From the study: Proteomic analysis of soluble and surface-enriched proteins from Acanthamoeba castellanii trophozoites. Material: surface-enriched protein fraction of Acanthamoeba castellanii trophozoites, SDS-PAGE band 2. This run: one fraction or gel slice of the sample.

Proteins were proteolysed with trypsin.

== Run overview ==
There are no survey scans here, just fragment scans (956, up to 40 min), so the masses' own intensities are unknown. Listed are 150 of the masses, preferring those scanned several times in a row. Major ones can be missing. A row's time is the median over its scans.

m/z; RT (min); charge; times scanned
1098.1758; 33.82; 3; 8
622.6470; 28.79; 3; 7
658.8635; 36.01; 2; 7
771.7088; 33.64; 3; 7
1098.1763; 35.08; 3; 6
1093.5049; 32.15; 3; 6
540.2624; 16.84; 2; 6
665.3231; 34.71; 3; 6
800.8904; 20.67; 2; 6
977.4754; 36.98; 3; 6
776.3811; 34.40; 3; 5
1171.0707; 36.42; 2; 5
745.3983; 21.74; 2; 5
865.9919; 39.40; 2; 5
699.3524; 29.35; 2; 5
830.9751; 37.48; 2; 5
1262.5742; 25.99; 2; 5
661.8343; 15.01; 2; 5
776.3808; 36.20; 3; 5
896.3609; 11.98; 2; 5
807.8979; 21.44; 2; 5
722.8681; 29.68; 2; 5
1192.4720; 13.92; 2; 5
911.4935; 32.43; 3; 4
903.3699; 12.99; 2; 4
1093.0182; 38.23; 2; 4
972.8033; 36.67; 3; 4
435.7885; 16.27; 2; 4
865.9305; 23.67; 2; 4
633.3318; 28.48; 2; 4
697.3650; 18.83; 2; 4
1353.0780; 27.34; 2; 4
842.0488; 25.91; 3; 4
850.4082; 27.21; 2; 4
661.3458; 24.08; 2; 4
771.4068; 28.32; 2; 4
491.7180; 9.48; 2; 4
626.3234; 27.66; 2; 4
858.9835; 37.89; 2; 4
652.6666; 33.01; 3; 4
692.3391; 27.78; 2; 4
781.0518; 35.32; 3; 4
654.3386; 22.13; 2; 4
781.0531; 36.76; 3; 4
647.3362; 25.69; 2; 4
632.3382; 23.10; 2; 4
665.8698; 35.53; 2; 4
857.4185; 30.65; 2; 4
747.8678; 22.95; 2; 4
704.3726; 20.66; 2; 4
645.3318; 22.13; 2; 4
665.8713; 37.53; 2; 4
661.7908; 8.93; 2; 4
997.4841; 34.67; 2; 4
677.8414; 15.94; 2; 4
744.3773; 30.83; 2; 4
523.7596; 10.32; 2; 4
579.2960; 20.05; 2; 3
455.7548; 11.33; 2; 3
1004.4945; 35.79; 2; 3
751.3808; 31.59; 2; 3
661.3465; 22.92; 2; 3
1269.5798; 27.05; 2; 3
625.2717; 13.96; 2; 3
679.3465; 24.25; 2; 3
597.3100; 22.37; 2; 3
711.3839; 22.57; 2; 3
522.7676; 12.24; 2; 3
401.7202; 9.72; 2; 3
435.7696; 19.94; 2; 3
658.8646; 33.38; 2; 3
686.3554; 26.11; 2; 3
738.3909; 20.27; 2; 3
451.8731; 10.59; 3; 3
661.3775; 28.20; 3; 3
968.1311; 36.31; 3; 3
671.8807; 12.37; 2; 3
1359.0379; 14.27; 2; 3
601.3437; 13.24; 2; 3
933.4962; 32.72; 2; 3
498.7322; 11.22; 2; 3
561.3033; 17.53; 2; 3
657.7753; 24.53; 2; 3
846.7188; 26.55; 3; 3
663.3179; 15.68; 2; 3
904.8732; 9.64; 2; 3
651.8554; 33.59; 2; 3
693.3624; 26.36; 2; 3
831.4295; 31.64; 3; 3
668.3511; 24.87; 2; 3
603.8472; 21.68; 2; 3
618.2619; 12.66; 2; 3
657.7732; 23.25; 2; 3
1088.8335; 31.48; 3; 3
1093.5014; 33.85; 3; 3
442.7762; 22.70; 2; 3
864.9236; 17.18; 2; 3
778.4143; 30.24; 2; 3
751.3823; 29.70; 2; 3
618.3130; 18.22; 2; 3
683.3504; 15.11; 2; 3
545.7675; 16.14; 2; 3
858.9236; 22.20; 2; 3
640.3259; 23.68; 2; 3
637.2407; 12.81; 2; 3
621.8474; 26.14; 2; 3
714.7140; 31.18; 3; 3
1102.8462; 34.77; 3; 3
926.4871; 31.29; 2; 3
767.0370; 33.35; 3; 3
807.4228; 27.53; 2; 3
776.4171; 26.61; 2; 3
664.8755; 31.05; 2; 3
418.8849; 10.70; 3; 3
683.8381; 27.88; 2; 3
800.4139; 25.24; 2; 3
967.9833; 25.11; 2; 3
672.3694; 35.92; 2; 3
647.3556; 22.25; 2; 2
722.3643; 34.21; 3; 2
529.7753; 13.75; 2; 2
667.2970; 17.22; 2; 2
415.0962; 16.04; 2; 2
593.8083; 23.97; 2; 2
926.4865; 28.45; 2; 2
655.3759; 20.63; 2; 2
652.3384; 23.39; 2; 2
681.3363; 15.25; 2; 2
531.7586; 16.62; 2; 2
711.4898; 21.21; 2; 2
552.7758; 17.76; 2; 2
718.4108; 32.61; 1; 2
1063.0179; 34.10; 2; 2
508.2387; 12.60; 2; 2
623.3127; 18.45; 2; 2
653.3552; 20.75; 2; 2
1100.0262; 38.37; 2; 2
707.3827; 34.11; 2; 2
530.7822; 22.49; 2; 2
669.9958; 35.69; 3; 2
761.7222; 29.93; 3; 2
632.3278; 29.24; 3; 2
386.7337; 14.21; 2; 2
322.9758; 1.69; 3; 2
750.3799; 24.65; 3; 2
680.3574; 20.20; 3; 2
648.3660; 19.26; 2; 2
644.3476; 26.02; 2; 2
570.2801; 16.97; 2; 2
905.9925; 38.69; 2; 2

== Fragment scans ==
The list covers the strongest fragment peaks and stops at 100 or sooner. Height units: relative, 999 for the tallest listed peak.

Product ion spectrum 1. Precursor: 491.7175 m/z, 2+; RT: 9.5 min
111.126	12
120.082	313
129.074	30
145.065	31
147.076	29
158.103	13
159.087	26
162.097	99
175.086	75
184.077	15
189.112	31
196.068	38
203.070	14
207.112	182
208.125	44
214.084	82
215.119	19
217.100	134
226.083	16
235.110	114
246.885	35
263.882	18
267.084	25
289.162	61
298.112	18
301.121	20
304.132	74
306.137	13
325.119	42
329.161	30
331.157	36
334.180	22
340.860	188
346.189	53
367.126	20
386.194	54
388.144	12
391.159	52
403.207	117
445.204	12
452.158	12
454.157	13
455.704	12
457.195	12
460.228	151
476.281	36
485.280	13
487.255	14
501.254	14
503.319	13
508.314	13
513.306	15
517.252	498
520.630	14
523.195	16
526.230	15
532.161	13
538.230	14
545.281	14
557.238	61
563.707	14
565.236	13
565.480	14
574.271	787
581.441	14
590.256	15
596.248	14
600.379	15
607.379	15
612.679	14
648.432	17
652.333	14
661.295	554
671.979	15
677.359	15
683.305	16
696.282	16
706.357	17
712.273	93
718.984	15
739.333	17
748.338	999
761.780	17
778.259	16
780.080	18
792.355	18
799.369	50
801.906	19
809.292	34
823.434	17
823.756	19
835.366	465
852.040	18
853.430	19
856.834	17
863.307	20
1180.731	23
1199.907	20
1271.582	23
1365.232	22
Proposed sequence: FSSSGGGGGGGR (very high)
Fragment annotation: 120.082 F immonium | 207.112 a2 | 217.100 b2-H2O | 235.110 b2 | 289.162 y3 | 304.132 b3-H2O | 329.161 y4-NH3 | 331.157 y9++ | 346.189 y4 | 391.159 b4-H2O | 403.207 y5 | 460.228 y6 | 517.252 y7 | 557.238 y8-NH3 | 574.271 y8 | 661.295 y9 | 748.338 y10 | 835.366 y11

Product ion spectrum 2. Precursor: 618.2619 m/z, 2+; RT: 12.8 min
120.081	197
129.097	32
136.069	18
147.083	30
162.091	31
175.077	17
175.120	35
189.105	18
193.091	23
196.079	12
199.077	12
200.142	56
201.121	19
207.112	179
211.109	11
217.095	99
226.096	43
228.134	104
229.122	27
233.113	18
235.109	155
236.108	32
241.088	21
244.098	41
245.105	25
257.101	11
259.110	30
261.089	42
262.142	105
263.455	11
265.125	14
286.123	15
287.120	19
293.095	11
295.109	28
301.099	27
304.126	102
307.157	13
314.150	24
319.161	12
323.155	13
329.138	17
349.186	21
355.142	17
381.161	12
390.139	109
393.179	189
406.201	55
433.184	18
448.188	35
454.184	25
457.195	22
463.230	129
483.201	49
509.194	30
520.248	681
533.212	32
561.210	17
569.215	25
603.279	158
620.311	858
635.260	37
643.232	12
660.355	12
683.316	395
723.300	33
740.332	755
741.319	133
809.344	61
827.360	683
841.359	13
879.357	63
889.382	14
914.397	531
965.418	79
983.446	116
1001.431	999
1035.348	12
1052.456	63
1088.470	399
Proposed sequence: FSSSSGYGGGSSR (very high)
Fragment annotation: 120.081 F immonium | 175.120 y1 | 207.112 a2 | 217.095 b2-H2O | 235.109 b2 | 304.126 b3-H2O | 349.186 y3 | 406.201 y4 | 463.230 y5 | 520.248 y6 | 683.316 y7 | 723.300 y8-NH3 | 740.332 y8 | 809.344 y9-H2O | 827.360 y9 | 914.397 y10 | 1001.431 y11 | 1088.470 y12

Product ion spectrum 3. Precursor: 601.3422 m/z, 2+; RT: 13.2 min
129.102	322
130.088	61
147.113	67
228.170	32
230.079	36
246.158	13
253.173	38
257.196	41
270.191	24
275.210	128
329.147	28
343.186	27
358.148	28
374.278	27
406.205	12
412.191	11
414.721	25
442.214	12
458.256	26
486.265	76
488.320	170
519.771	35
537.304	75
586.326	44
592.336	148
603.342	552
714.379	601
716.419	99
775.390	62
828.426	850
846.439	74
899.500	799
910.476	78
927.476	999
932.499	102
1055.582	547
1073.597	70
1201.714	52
Proposed sequence: LRSEIDNVKK (very high)
Fragment annotation: 129.102 y1-H2O | 130.088 y1-NH3 | 147.113 y1 | 228.170 internal VK | 230.079 internal DN | 257.196 y2-H2O | 270.191 b2 | 275.210 y2 | 329.147 internal DNV | 374.278 y3 | 406.205 b7-NH3++ | 414.721 b7++ | 486.265 b4 | 488.320 y4 | 586.326 y5-NH3 | 592.336 prec-H2O++ | 603.342 y5 | 714.379 b6 | 716.419 y6 | 828.426 b7 | 899.500 a8 | 910.476 b8-NH3 | 927.476 b8 | 932.499 y8 | 1055.582 b9

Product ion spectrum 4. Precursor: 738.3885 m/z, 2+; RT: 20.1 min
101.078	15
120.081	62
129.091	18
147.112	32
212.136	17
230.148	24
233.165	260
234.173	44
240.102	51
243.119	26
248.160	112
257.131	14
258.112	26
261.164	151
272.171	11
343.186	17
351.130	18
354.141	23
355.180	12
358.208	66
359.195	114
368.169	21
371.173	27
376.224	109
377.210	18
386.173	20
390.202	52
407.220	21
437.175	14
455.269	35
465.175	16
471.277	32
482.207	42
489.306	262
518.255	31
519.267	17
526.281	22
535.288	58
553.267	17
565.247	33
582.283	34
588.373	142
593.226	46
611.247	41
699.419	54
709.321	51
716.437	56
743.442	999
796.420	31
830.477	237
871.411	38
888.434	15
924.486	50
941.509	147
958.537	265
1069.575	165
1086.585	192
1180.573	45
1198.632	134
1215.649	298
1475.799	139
Proposed sequence: FLEQQNQVLQTK (very high)
Fragment annotation: 120.081 F immonium | 147.112 y1 | 230.148 y2-H2O | 233.165 a2 | 240.102 internal EQ-H2O | 248.160 y2 | 258.112 internal EQ | 261.164 b2 | 358.208 y3-H2O | 359.195 y3-NH3 | 376.224 y3 | 390.202 b3 | 407.220 y7-NH3++ | 489.306 y4 | 518.255 b4 | 535.288 y9-NH3++ | 588.373 y5 | 699.419 y6-NH3 | 716.437 y6 | 830.477 y7 | 871.411 b7-NH3 | 888.434 b7 | 941.509 y8-NH3 | 958.537 y8 | 1069.575 y9-NH3 | 1086.585 y9 | 1198.632 y10-NH3 | 1215.649 y10 | 1475.799 prec

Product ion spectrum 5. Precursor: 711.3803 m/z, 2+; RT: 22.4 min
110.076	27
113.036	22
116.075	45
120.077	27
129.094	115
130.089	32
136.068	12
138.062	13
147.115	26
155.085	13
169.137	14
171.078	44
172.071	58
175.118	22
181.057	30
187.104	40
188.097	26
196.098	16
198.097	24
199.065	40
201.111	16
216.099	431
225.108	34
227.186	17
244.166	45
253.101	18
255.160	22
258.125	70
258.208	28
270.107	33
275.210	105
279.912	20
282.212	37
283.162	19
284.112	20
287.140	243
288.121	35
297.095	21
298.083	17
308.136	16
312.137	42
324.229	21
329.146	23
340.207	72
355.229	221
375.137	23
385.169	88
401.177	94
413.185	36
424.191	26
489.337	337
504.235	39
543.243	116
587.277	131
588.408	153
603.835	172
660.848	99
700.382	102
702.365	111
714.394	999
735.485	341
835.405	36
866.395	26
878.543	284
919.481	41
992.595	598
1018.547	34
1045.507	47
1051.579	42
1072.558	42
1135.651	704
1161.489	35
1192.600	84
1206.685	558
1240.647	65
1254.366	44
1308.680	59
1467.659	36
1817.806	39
Proposed sequence: TNAE[Methyl]NE[Methyl]FVTIKK (high)
Fragment annotation: 130.089 y1-NH3 | 147.115 y1 | 216.099 b2 | 270.107 b3-NH3 | 275.210 y2 | 287.140 b3 | 489.337 y4 | 588.408 y5 | 603.835 y10++ | 735.485 y6 | 878.543 y7 | 992.595 y8 | 1135.651 y9 | 1206.685 y10

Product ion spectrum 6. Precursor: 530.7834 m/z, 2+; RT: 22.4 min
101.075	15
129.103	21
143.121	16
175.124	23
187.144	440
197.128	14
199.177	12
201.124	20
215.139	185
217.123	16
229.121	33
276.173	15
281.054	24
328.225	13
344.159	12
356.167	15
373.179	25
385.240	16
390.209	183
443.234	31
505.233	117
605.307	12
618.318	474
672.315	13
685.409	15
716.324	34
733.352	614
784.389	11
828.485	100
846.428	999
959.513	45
Proposed sequence: TLLDIDNTR (very high)
Fragment annotation: 187.144 a2 | 197.128 b2-H2O | 215.139 b2 | 328.225 b3 | 373.179 y3-NH3 | 390.209 y3 | 505.233 y4 | 618.318 y5 | 716.324 y6-NH3 | 733.352 y6 | 846.428 y7 | 959.513 y8

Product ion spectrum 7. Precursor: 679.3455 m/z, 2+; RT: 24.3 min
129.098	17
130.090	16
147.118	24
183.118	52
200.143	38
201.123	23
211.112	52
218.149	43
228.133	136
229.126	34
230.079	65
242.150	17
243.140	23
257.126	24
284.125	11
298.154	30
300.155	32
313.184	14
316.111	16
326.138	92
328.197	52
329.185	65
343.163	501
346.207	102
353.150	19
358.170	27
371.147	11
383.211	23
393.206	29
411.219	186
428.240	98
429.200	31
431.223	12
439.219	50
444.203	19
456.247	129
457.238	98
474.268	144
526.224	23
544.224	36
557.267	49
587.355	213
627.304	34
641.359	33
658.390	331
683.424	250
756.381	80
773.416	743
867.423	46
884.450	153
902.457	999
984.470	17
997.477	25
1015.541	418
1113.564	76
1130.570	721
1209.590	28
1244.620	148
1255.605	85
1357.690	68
Proposed sequence: LNDLEDALQQAK (very high)
Fragment annotation: 200.143 a2 | 201.123 y2-NH3 | 211.112 b2-NH3 | 218.149 y2 | 228.133 b2 | 230.079 internal ND | 242.150 internal LQ | 257.126 internal QQ | 300.155 internal DAL | 326.138 b3-NH3 | 328.197 y3-H2O | 329.185 y3-NH3 | 343.163 b3 | 346.207 y3 | 429.200 internal LEDA | 439.219 b4-NH3 | 456.247 b4 | 457.238 y4-NH3 | 474.268 y4 | 557.267 y10-NH3++ | 587.355 y5 | 641.359 y6-NH3 | 658.390 y6 | 756.381 y7-NH3 | 773.416 y7 | 867.423 b8-NH3 | 884.450 b8 | 902.457 y8 | 1015.541 y9 | 1130.570 y10 | 1244.620 y11 | 1357.690 prec

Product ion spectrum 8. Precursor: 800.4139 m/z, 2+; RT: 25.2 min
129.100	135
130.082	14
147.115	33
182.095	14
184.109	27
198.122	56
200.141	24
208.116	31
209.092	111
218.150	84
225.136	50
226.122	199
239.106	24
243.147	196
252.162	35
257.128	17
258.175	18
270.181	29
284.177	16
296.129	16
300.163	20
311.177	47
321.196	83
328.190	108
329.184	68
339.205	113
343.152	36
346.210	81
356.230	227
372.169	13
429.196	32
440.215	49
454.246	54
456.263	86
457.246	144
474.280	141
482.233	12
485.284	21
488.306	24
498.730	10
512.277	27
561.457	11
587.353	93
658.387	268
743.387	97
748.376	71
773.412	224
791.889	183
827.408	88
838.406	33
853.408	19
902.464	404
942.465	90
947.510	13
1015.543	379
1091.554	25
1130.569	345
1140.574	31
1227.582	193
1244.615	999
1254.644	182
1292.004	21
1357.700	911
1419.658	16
Against scan 7, the neutral mass is about 242.14 Da heavier. Shared peaks include scan 7's y3, y5, y6, y7, y8, y9, y10 and y11.
Proposed sequence: NKLNDLEDALQQAK (very high)
Fragment annotation: 147.115 y1 | 200.141 y2-H2O | 218.150 y2 | 225.136 b2-H2O | 226.122 b2-NH3 | 243.147 b2 | 329.184 y3-NH3 | 339.205 b3-NH3 | 346.210 y3 | 356.230 b3 | 429.196 internal LEDA | 457.246 y4-NH3 | 498.730 b9-NH3++ | 587.353 y5 | 658.387 y6 | 743.387 y13++ | 773.412 y7 | 902.464 y8 | 942.465 b8 | 1015.543 y9 | 1130.569 y10 | 1227.582 y11-NH3 | 1244.615 y11 | 1254.644 b11 | 1357.700 y12

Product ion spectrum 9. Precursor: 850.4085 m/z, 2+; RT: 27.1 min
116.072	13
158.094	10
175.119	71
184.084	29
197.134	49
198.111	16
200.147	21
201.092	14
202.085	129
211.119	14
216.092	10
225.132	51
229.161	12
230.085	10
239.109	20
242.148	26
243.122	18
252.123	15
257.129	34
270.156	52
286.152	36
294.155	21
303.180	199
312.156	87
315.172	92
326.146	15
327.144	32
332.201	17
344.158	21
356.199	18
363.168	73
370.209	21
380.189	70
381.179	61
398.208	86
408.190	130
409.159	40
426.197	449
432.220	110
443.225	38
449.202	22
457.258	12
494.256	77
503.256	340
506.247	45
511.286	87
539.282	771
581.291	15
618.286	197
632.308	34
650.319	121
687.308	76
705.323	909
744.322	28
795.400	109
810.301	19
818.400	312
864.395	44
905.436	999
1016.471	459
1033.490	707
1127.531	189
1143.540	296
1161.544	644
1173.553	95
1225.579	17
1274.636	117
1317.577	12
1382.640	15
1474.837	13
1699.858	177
Proposed sequence: [Gln->pyro-Glu]-QISNLQQSISDAEQR (very high)
Fragment annotation: 158.094 y1-NH3 | 175.119 y1 | 286.152 y2-NH3 | 303.180 y2 | 312.156 b3 | 326.146 internal QQS-H2O | 344.158 internal QQS | 370.209 internal LQQ | 408.190 b4-H2O | 426.197 b4 | 432.220 y3 | 443.225 internal SNLQ | 503.256 y4 | 511.286 a5 | 539.282 b5 | 618.286 y5 | 650.319 b6-NH3 | 687.308 y6-H2O | 705.323 y6 | 795.400 b7 | 818.400 y7 | 905.436 y8 | 1016.471 y9-NH3 | 1033.490 y9 | 1143.540 y10-H2O | 1161.544 y10 | 1274.636 y11

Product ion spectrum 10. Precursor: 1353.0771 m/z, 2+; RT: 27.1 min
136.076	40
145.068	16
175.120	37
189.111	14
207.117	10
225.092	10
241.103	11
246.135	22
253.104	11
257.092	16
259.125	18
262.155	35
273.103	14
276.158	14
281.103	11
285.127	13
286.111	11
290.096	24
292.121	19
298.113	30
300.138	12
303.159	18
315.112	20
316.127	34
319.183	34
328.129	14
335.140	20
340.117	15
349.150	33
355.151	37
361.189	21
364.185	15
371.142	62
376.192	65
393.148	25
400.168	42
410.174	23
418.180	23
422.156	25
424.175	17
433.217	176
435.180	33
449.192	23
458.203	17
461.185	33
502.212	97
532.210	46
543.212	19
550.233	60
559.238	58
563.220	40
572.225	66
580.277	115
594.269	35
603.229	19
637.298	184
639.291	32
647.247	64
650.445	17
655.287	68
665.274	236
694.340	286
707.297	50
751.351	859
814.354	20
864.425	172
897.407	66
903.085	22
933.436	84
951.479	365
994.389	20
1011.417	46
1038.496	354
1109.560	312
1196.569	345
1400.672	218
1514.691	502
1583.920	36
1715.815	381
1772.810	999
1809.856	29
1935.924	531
Proposed sequence: GGGGSFGYSYGGGSGGGFSASSLGGGFGGGSR (very high)
Fragment annotation: 136.076 Y immonium | 175.120 y1 | 262.155 y2 | 298.113 b5-H2O | 316.127 b5 | 349.150 internal GGSF | 376.192 y4 | 433.217 y5 | 502.212 b7-H2O | 580.277 y6 | 637.298 y7 | 665.274 b8-H2O | 694.340 y8 | 751.351 y9 | 864.425 y10 | 933.436 y11-H2O | 951.479 y11 | 1038.496 y12 | 1196.569 y14 | 1400.672 y16 | 1514.691 y18 | 1772.810 y22

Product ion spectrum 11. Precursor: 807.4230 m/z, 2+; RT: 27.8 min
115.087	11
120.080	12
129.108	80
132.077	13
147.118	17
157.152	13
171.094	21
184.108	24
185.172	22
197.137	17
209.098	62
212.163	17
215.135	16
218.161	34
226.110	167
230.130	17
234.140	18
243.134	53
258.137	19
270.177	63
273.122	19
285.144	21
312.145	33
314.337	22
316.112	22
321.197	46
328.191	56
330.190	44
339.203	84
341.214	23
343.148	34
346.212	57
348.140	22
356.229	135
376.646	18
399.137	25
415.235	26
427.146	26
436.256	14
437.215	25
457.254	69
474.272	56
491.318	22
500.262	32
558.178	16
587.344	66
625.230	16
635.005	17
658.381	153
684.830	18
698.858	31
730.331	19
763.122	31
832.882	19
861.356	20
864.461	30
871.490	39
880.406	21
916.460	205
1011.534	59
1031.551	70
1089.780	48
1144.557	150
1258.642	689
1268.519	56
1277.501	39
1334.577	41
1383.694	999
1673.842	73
Proposed sequence: NKLNDLEEALQQAK (high)
Fragment annotation: 339.203 b3-NH3 | 346.212 y3 | 356.229 b3 | 474.272 y4 | 587.344 y5 | 658.381 y6 | 698.858 b12++ | 916.460 y8 | 1011.534 y9-H2O | 1258.642 y11

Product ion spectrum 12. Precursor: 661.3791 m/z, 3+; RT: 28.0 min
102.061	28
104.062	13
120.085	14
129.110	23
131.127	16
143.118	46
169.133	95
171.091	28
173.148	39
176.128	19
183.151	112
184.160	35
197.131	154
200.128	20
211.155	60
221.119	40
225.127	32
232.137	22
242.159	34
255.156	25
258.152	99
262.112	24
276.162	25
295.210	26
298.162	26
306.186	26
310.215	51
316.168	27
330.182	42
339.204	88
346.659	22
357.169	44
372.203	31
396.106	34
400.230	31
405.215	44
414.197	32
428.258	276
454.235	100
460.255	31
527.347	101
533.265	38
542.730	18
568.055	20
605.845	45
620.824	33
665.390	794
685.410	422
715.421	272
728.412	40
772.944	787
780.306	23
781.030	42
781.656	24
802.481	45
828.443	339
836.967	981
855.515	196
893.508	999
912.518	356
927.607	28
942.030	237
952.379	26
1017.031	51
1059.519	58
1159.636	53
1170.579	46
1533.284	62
Proposed sequence: LPLQDVYKIGGIGTVPVGR (high)
Fragment annotation: 183.151 a2 | 232.137 y2 | 428.258 y4 | 685.410 y7 | 728.412 b14++ | 855.515 y9 | 912.518 y10

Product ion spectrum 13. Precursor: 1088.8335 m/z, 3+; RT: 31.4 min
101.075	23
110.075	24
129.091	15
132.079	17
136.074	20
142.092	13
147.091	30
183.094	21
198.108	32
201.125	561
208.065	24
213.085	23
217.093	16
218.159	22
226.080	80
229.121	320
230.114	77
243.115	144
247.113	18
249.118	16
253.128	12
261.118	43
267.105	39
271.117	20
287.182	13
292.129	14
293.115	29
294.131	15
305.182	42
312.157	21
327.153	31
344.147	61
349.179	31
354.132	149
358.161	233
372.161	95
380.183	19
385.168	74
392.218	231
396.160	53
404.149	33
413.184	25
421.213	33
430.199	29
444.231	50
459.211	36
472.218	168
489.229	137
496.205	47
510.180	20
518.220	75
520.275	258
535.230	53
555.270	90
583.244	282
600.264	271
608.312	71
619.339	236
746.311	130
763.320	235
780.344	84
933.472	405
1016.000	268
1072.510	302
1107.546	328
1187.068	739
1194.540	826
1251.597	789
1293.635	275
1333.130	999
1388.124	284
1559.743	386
Proposed sequence: DIENQYETQITQIEHEVSSSGQEVQSSAK (very high)
Fragment annotation: 136.074 Y immonium | 201.125 a2 | 229.121 b2 | 230.114 internal TQ | 292.129 internal QY | 293.115 internal YE | 305.182 y3 | 358.161 b3 | 392.218 y4 | 520.275 y5 | 583.244 b5-NH3 | 600.264 b5 | 619.339 y6 | 746.311 b6-NH3 | 763.320 b6 | 933.472 y9 | 1016.000 y19++ | 1072.510 y20++ | 1107.546 y11 | 1187.068 y22++ | 1194.540 y12 | 1251.597 y23++ | 1293.635 y13 | 1333.130 y24++ | 1559.743 y15

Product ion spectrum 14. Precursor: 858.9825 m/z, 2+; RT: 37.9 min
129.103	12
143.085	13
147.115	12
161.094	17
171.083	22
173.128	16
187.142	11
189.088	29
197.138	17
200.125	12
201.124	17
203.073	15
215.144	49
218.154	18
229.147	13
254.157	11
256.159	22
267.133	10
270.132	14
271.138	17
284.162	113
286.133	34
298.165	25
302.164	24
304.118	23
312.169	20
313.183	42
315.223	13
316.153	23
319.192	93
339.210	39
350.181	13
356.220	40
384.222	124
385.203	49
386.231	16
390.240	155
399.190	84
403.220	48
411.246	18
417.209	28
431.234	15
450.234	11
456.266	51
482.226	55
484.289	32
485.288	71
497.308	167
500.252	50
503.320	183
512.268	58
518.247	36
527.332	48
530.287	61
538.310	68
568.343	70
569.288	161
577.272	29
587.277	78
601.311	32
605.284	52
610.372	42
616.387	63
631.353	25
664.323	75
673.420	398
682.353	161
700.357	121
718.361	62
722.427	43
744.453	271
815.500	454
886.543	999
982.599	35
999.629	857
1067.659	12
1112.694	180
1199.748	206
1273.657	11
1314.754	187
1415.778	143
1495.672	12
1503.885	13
Proposed sequence: STLTDSLIAAAGIIATAK (very high)
Fragment annotation: 129.103 y1-H2O | 147.115 y1 | 161.094 a2 | 189.088 b2 | 201.124 y2-NH3 | 218.154 y2 | 271.138 internal AAAG | 284.162 b3-H2O | 304.118 internal TDS | 316.153 internal DSL | 319.192 y3 | 385.203 b4-H2O | 390.240 y4 | 403.220 b4 | 503.320 y5 | 518.247 b5 | 587.277 b6-H2O | 605.284 b6 | 673.420 y7 | 700.357 b7-H2O | 718.361 b7 | 744.453 y8 | 815.500 y9 | 886.543 y10 | 982.599 y11-NH3 | 999.629 y11 | 1112.694 y12 | 1199.748 y13 | 1314.754 y14

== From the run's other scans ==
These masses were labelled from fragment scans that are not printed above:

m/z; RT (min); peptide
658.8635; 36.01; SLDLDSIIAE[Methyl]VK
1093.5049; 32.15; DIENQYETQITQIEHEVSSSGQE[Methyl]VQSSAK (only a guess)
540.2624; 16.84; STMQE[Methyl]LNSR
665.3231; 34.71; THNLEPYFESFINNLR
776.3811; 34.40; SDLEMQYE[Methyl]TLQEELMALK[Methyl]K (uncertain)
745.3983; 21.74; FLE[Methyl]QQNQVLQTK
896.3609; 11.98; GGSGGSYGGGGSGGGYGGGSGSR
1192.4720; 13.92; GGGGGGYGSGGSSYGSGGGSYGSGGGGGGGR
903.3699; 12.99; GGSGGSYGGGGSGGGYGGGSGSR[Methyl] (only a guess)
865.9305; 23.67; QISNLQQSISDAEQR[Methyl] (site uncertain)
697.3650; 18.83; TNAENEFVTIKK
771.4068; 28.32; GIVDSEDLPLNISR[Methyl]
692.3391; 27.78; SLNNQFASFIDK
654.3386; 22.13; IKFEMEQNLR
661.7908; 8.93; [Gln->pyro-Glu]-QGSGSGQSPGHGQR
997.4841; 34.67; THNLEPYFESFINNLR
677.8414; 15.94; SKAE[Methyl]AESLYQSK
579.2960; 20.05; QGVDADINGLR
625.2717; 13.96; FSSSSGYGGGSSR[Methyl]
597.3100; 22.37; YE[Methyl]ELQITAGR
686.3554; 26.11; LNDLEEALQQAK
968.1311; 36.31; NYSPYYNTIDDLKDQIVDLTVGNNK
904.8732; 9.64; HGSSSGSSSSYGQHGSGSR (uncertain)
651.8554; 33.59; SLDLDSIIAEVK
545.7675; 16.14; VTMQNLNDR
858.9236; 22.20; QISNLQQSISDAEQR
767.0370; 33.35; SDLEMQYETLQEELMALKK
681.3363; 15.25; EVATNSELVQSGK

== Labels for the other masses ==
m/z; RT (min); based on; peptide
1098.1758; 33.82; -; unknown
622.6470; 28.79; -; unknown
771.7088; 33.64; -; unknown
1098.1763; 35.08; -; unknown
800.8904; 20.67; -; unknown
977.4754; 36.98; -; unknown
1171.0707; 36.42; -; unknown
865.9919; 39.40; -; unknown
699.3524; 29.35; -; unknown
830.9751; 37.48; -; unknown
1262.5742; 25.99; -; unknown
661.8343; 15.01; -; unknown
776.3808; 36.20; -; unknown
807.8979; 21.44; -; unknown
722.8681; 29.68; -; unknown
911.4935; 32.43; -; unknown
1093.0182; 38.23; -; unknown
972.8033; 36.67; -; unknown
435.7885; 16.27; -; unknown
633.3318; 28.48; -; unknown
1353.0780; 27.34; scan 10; GGGGSFGYSYGGGSGGGFSASSLGGGFGGGSR
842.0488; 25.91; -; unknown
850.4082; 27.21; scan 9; [Gln->pyro-Glu]-QISNLQQSISDAEQR
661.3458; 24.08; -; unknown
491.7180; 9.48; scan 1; FSSSGGGGGGGR
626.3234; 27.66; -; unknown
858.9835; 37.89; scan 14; STLTDSLIAAAGIIATAK
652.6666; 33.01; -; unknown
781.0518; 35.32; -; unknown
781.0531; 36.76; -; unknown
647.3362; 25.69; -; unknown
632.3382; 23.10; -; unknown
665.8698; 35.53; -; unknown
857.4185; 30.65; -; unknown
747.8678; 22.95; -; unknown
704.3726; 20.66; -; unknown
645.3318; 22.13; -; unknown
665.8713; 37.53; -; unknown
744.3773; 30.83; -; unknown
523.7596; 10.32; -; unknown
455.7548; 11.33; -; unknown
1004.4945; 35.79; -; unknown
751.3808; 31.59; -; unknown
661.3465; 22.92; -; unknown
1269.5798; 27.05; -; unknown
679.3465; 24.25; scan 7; LNDLEDALQQAK
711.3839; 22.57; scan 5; TNAE[Methyl]NE[Methyl]FVTIKK
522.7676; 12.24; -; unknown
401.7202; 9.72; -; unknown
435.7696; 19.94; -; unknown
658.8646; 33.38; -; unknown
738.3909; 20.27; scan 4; FLEQQNQVLQTK
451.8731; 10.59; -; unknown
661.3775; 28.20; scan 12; LPLQDVYKIGGIGTVPVGR
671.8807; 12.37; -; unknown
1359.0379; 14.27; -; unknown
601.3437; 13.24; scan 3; LRSEIDNVKK
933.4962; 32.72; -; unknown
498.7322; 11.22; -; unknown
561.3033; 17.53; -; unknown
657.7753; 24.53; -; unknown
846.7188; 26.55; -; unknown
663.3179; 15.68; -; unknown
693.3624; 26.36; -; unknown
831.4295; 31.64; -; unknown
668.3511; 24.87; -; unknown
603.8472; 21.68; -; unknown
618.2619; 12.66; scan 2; FSSSSGYGGGSSR
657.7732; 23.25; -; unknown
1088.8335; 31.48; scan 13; DIENQYETQITQIEHEVSSSGQEVQSSAK
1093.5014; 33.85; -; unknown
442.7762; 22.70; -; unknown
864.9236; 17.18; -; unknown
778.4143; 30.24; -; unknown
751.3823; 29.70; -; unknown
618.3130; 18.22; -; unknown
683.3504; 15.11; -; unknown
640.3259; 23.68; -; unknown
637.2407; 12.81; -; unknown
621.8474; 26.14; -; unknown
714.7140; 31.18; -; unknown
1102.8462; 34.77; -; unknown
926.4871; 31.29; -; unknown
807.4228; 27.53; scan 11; NKLNDLEEALQQAK
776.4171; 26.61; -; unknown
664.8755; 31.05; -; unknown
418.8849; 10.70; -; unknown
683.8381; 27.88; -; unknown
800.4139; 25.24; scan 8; NKLNDLEDALQQAK
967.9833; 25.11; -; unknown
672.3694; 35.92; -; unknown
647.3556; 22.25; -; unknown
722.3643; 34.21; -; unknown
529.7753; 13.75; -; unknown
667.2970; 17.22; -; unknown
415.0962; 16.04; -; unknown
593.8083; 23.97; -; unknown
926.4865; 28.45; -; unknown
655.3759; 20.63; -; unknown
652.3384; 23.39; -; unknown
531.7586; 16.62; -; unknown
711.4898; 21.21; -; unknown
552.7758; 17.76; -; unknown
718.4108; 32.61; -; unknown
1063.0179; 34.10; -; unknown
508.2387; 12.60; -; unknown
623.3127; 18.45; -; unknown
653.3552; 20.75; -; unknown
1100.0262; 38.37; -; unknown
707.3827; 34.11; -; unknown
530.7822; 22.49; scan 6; TLLDIDNTR
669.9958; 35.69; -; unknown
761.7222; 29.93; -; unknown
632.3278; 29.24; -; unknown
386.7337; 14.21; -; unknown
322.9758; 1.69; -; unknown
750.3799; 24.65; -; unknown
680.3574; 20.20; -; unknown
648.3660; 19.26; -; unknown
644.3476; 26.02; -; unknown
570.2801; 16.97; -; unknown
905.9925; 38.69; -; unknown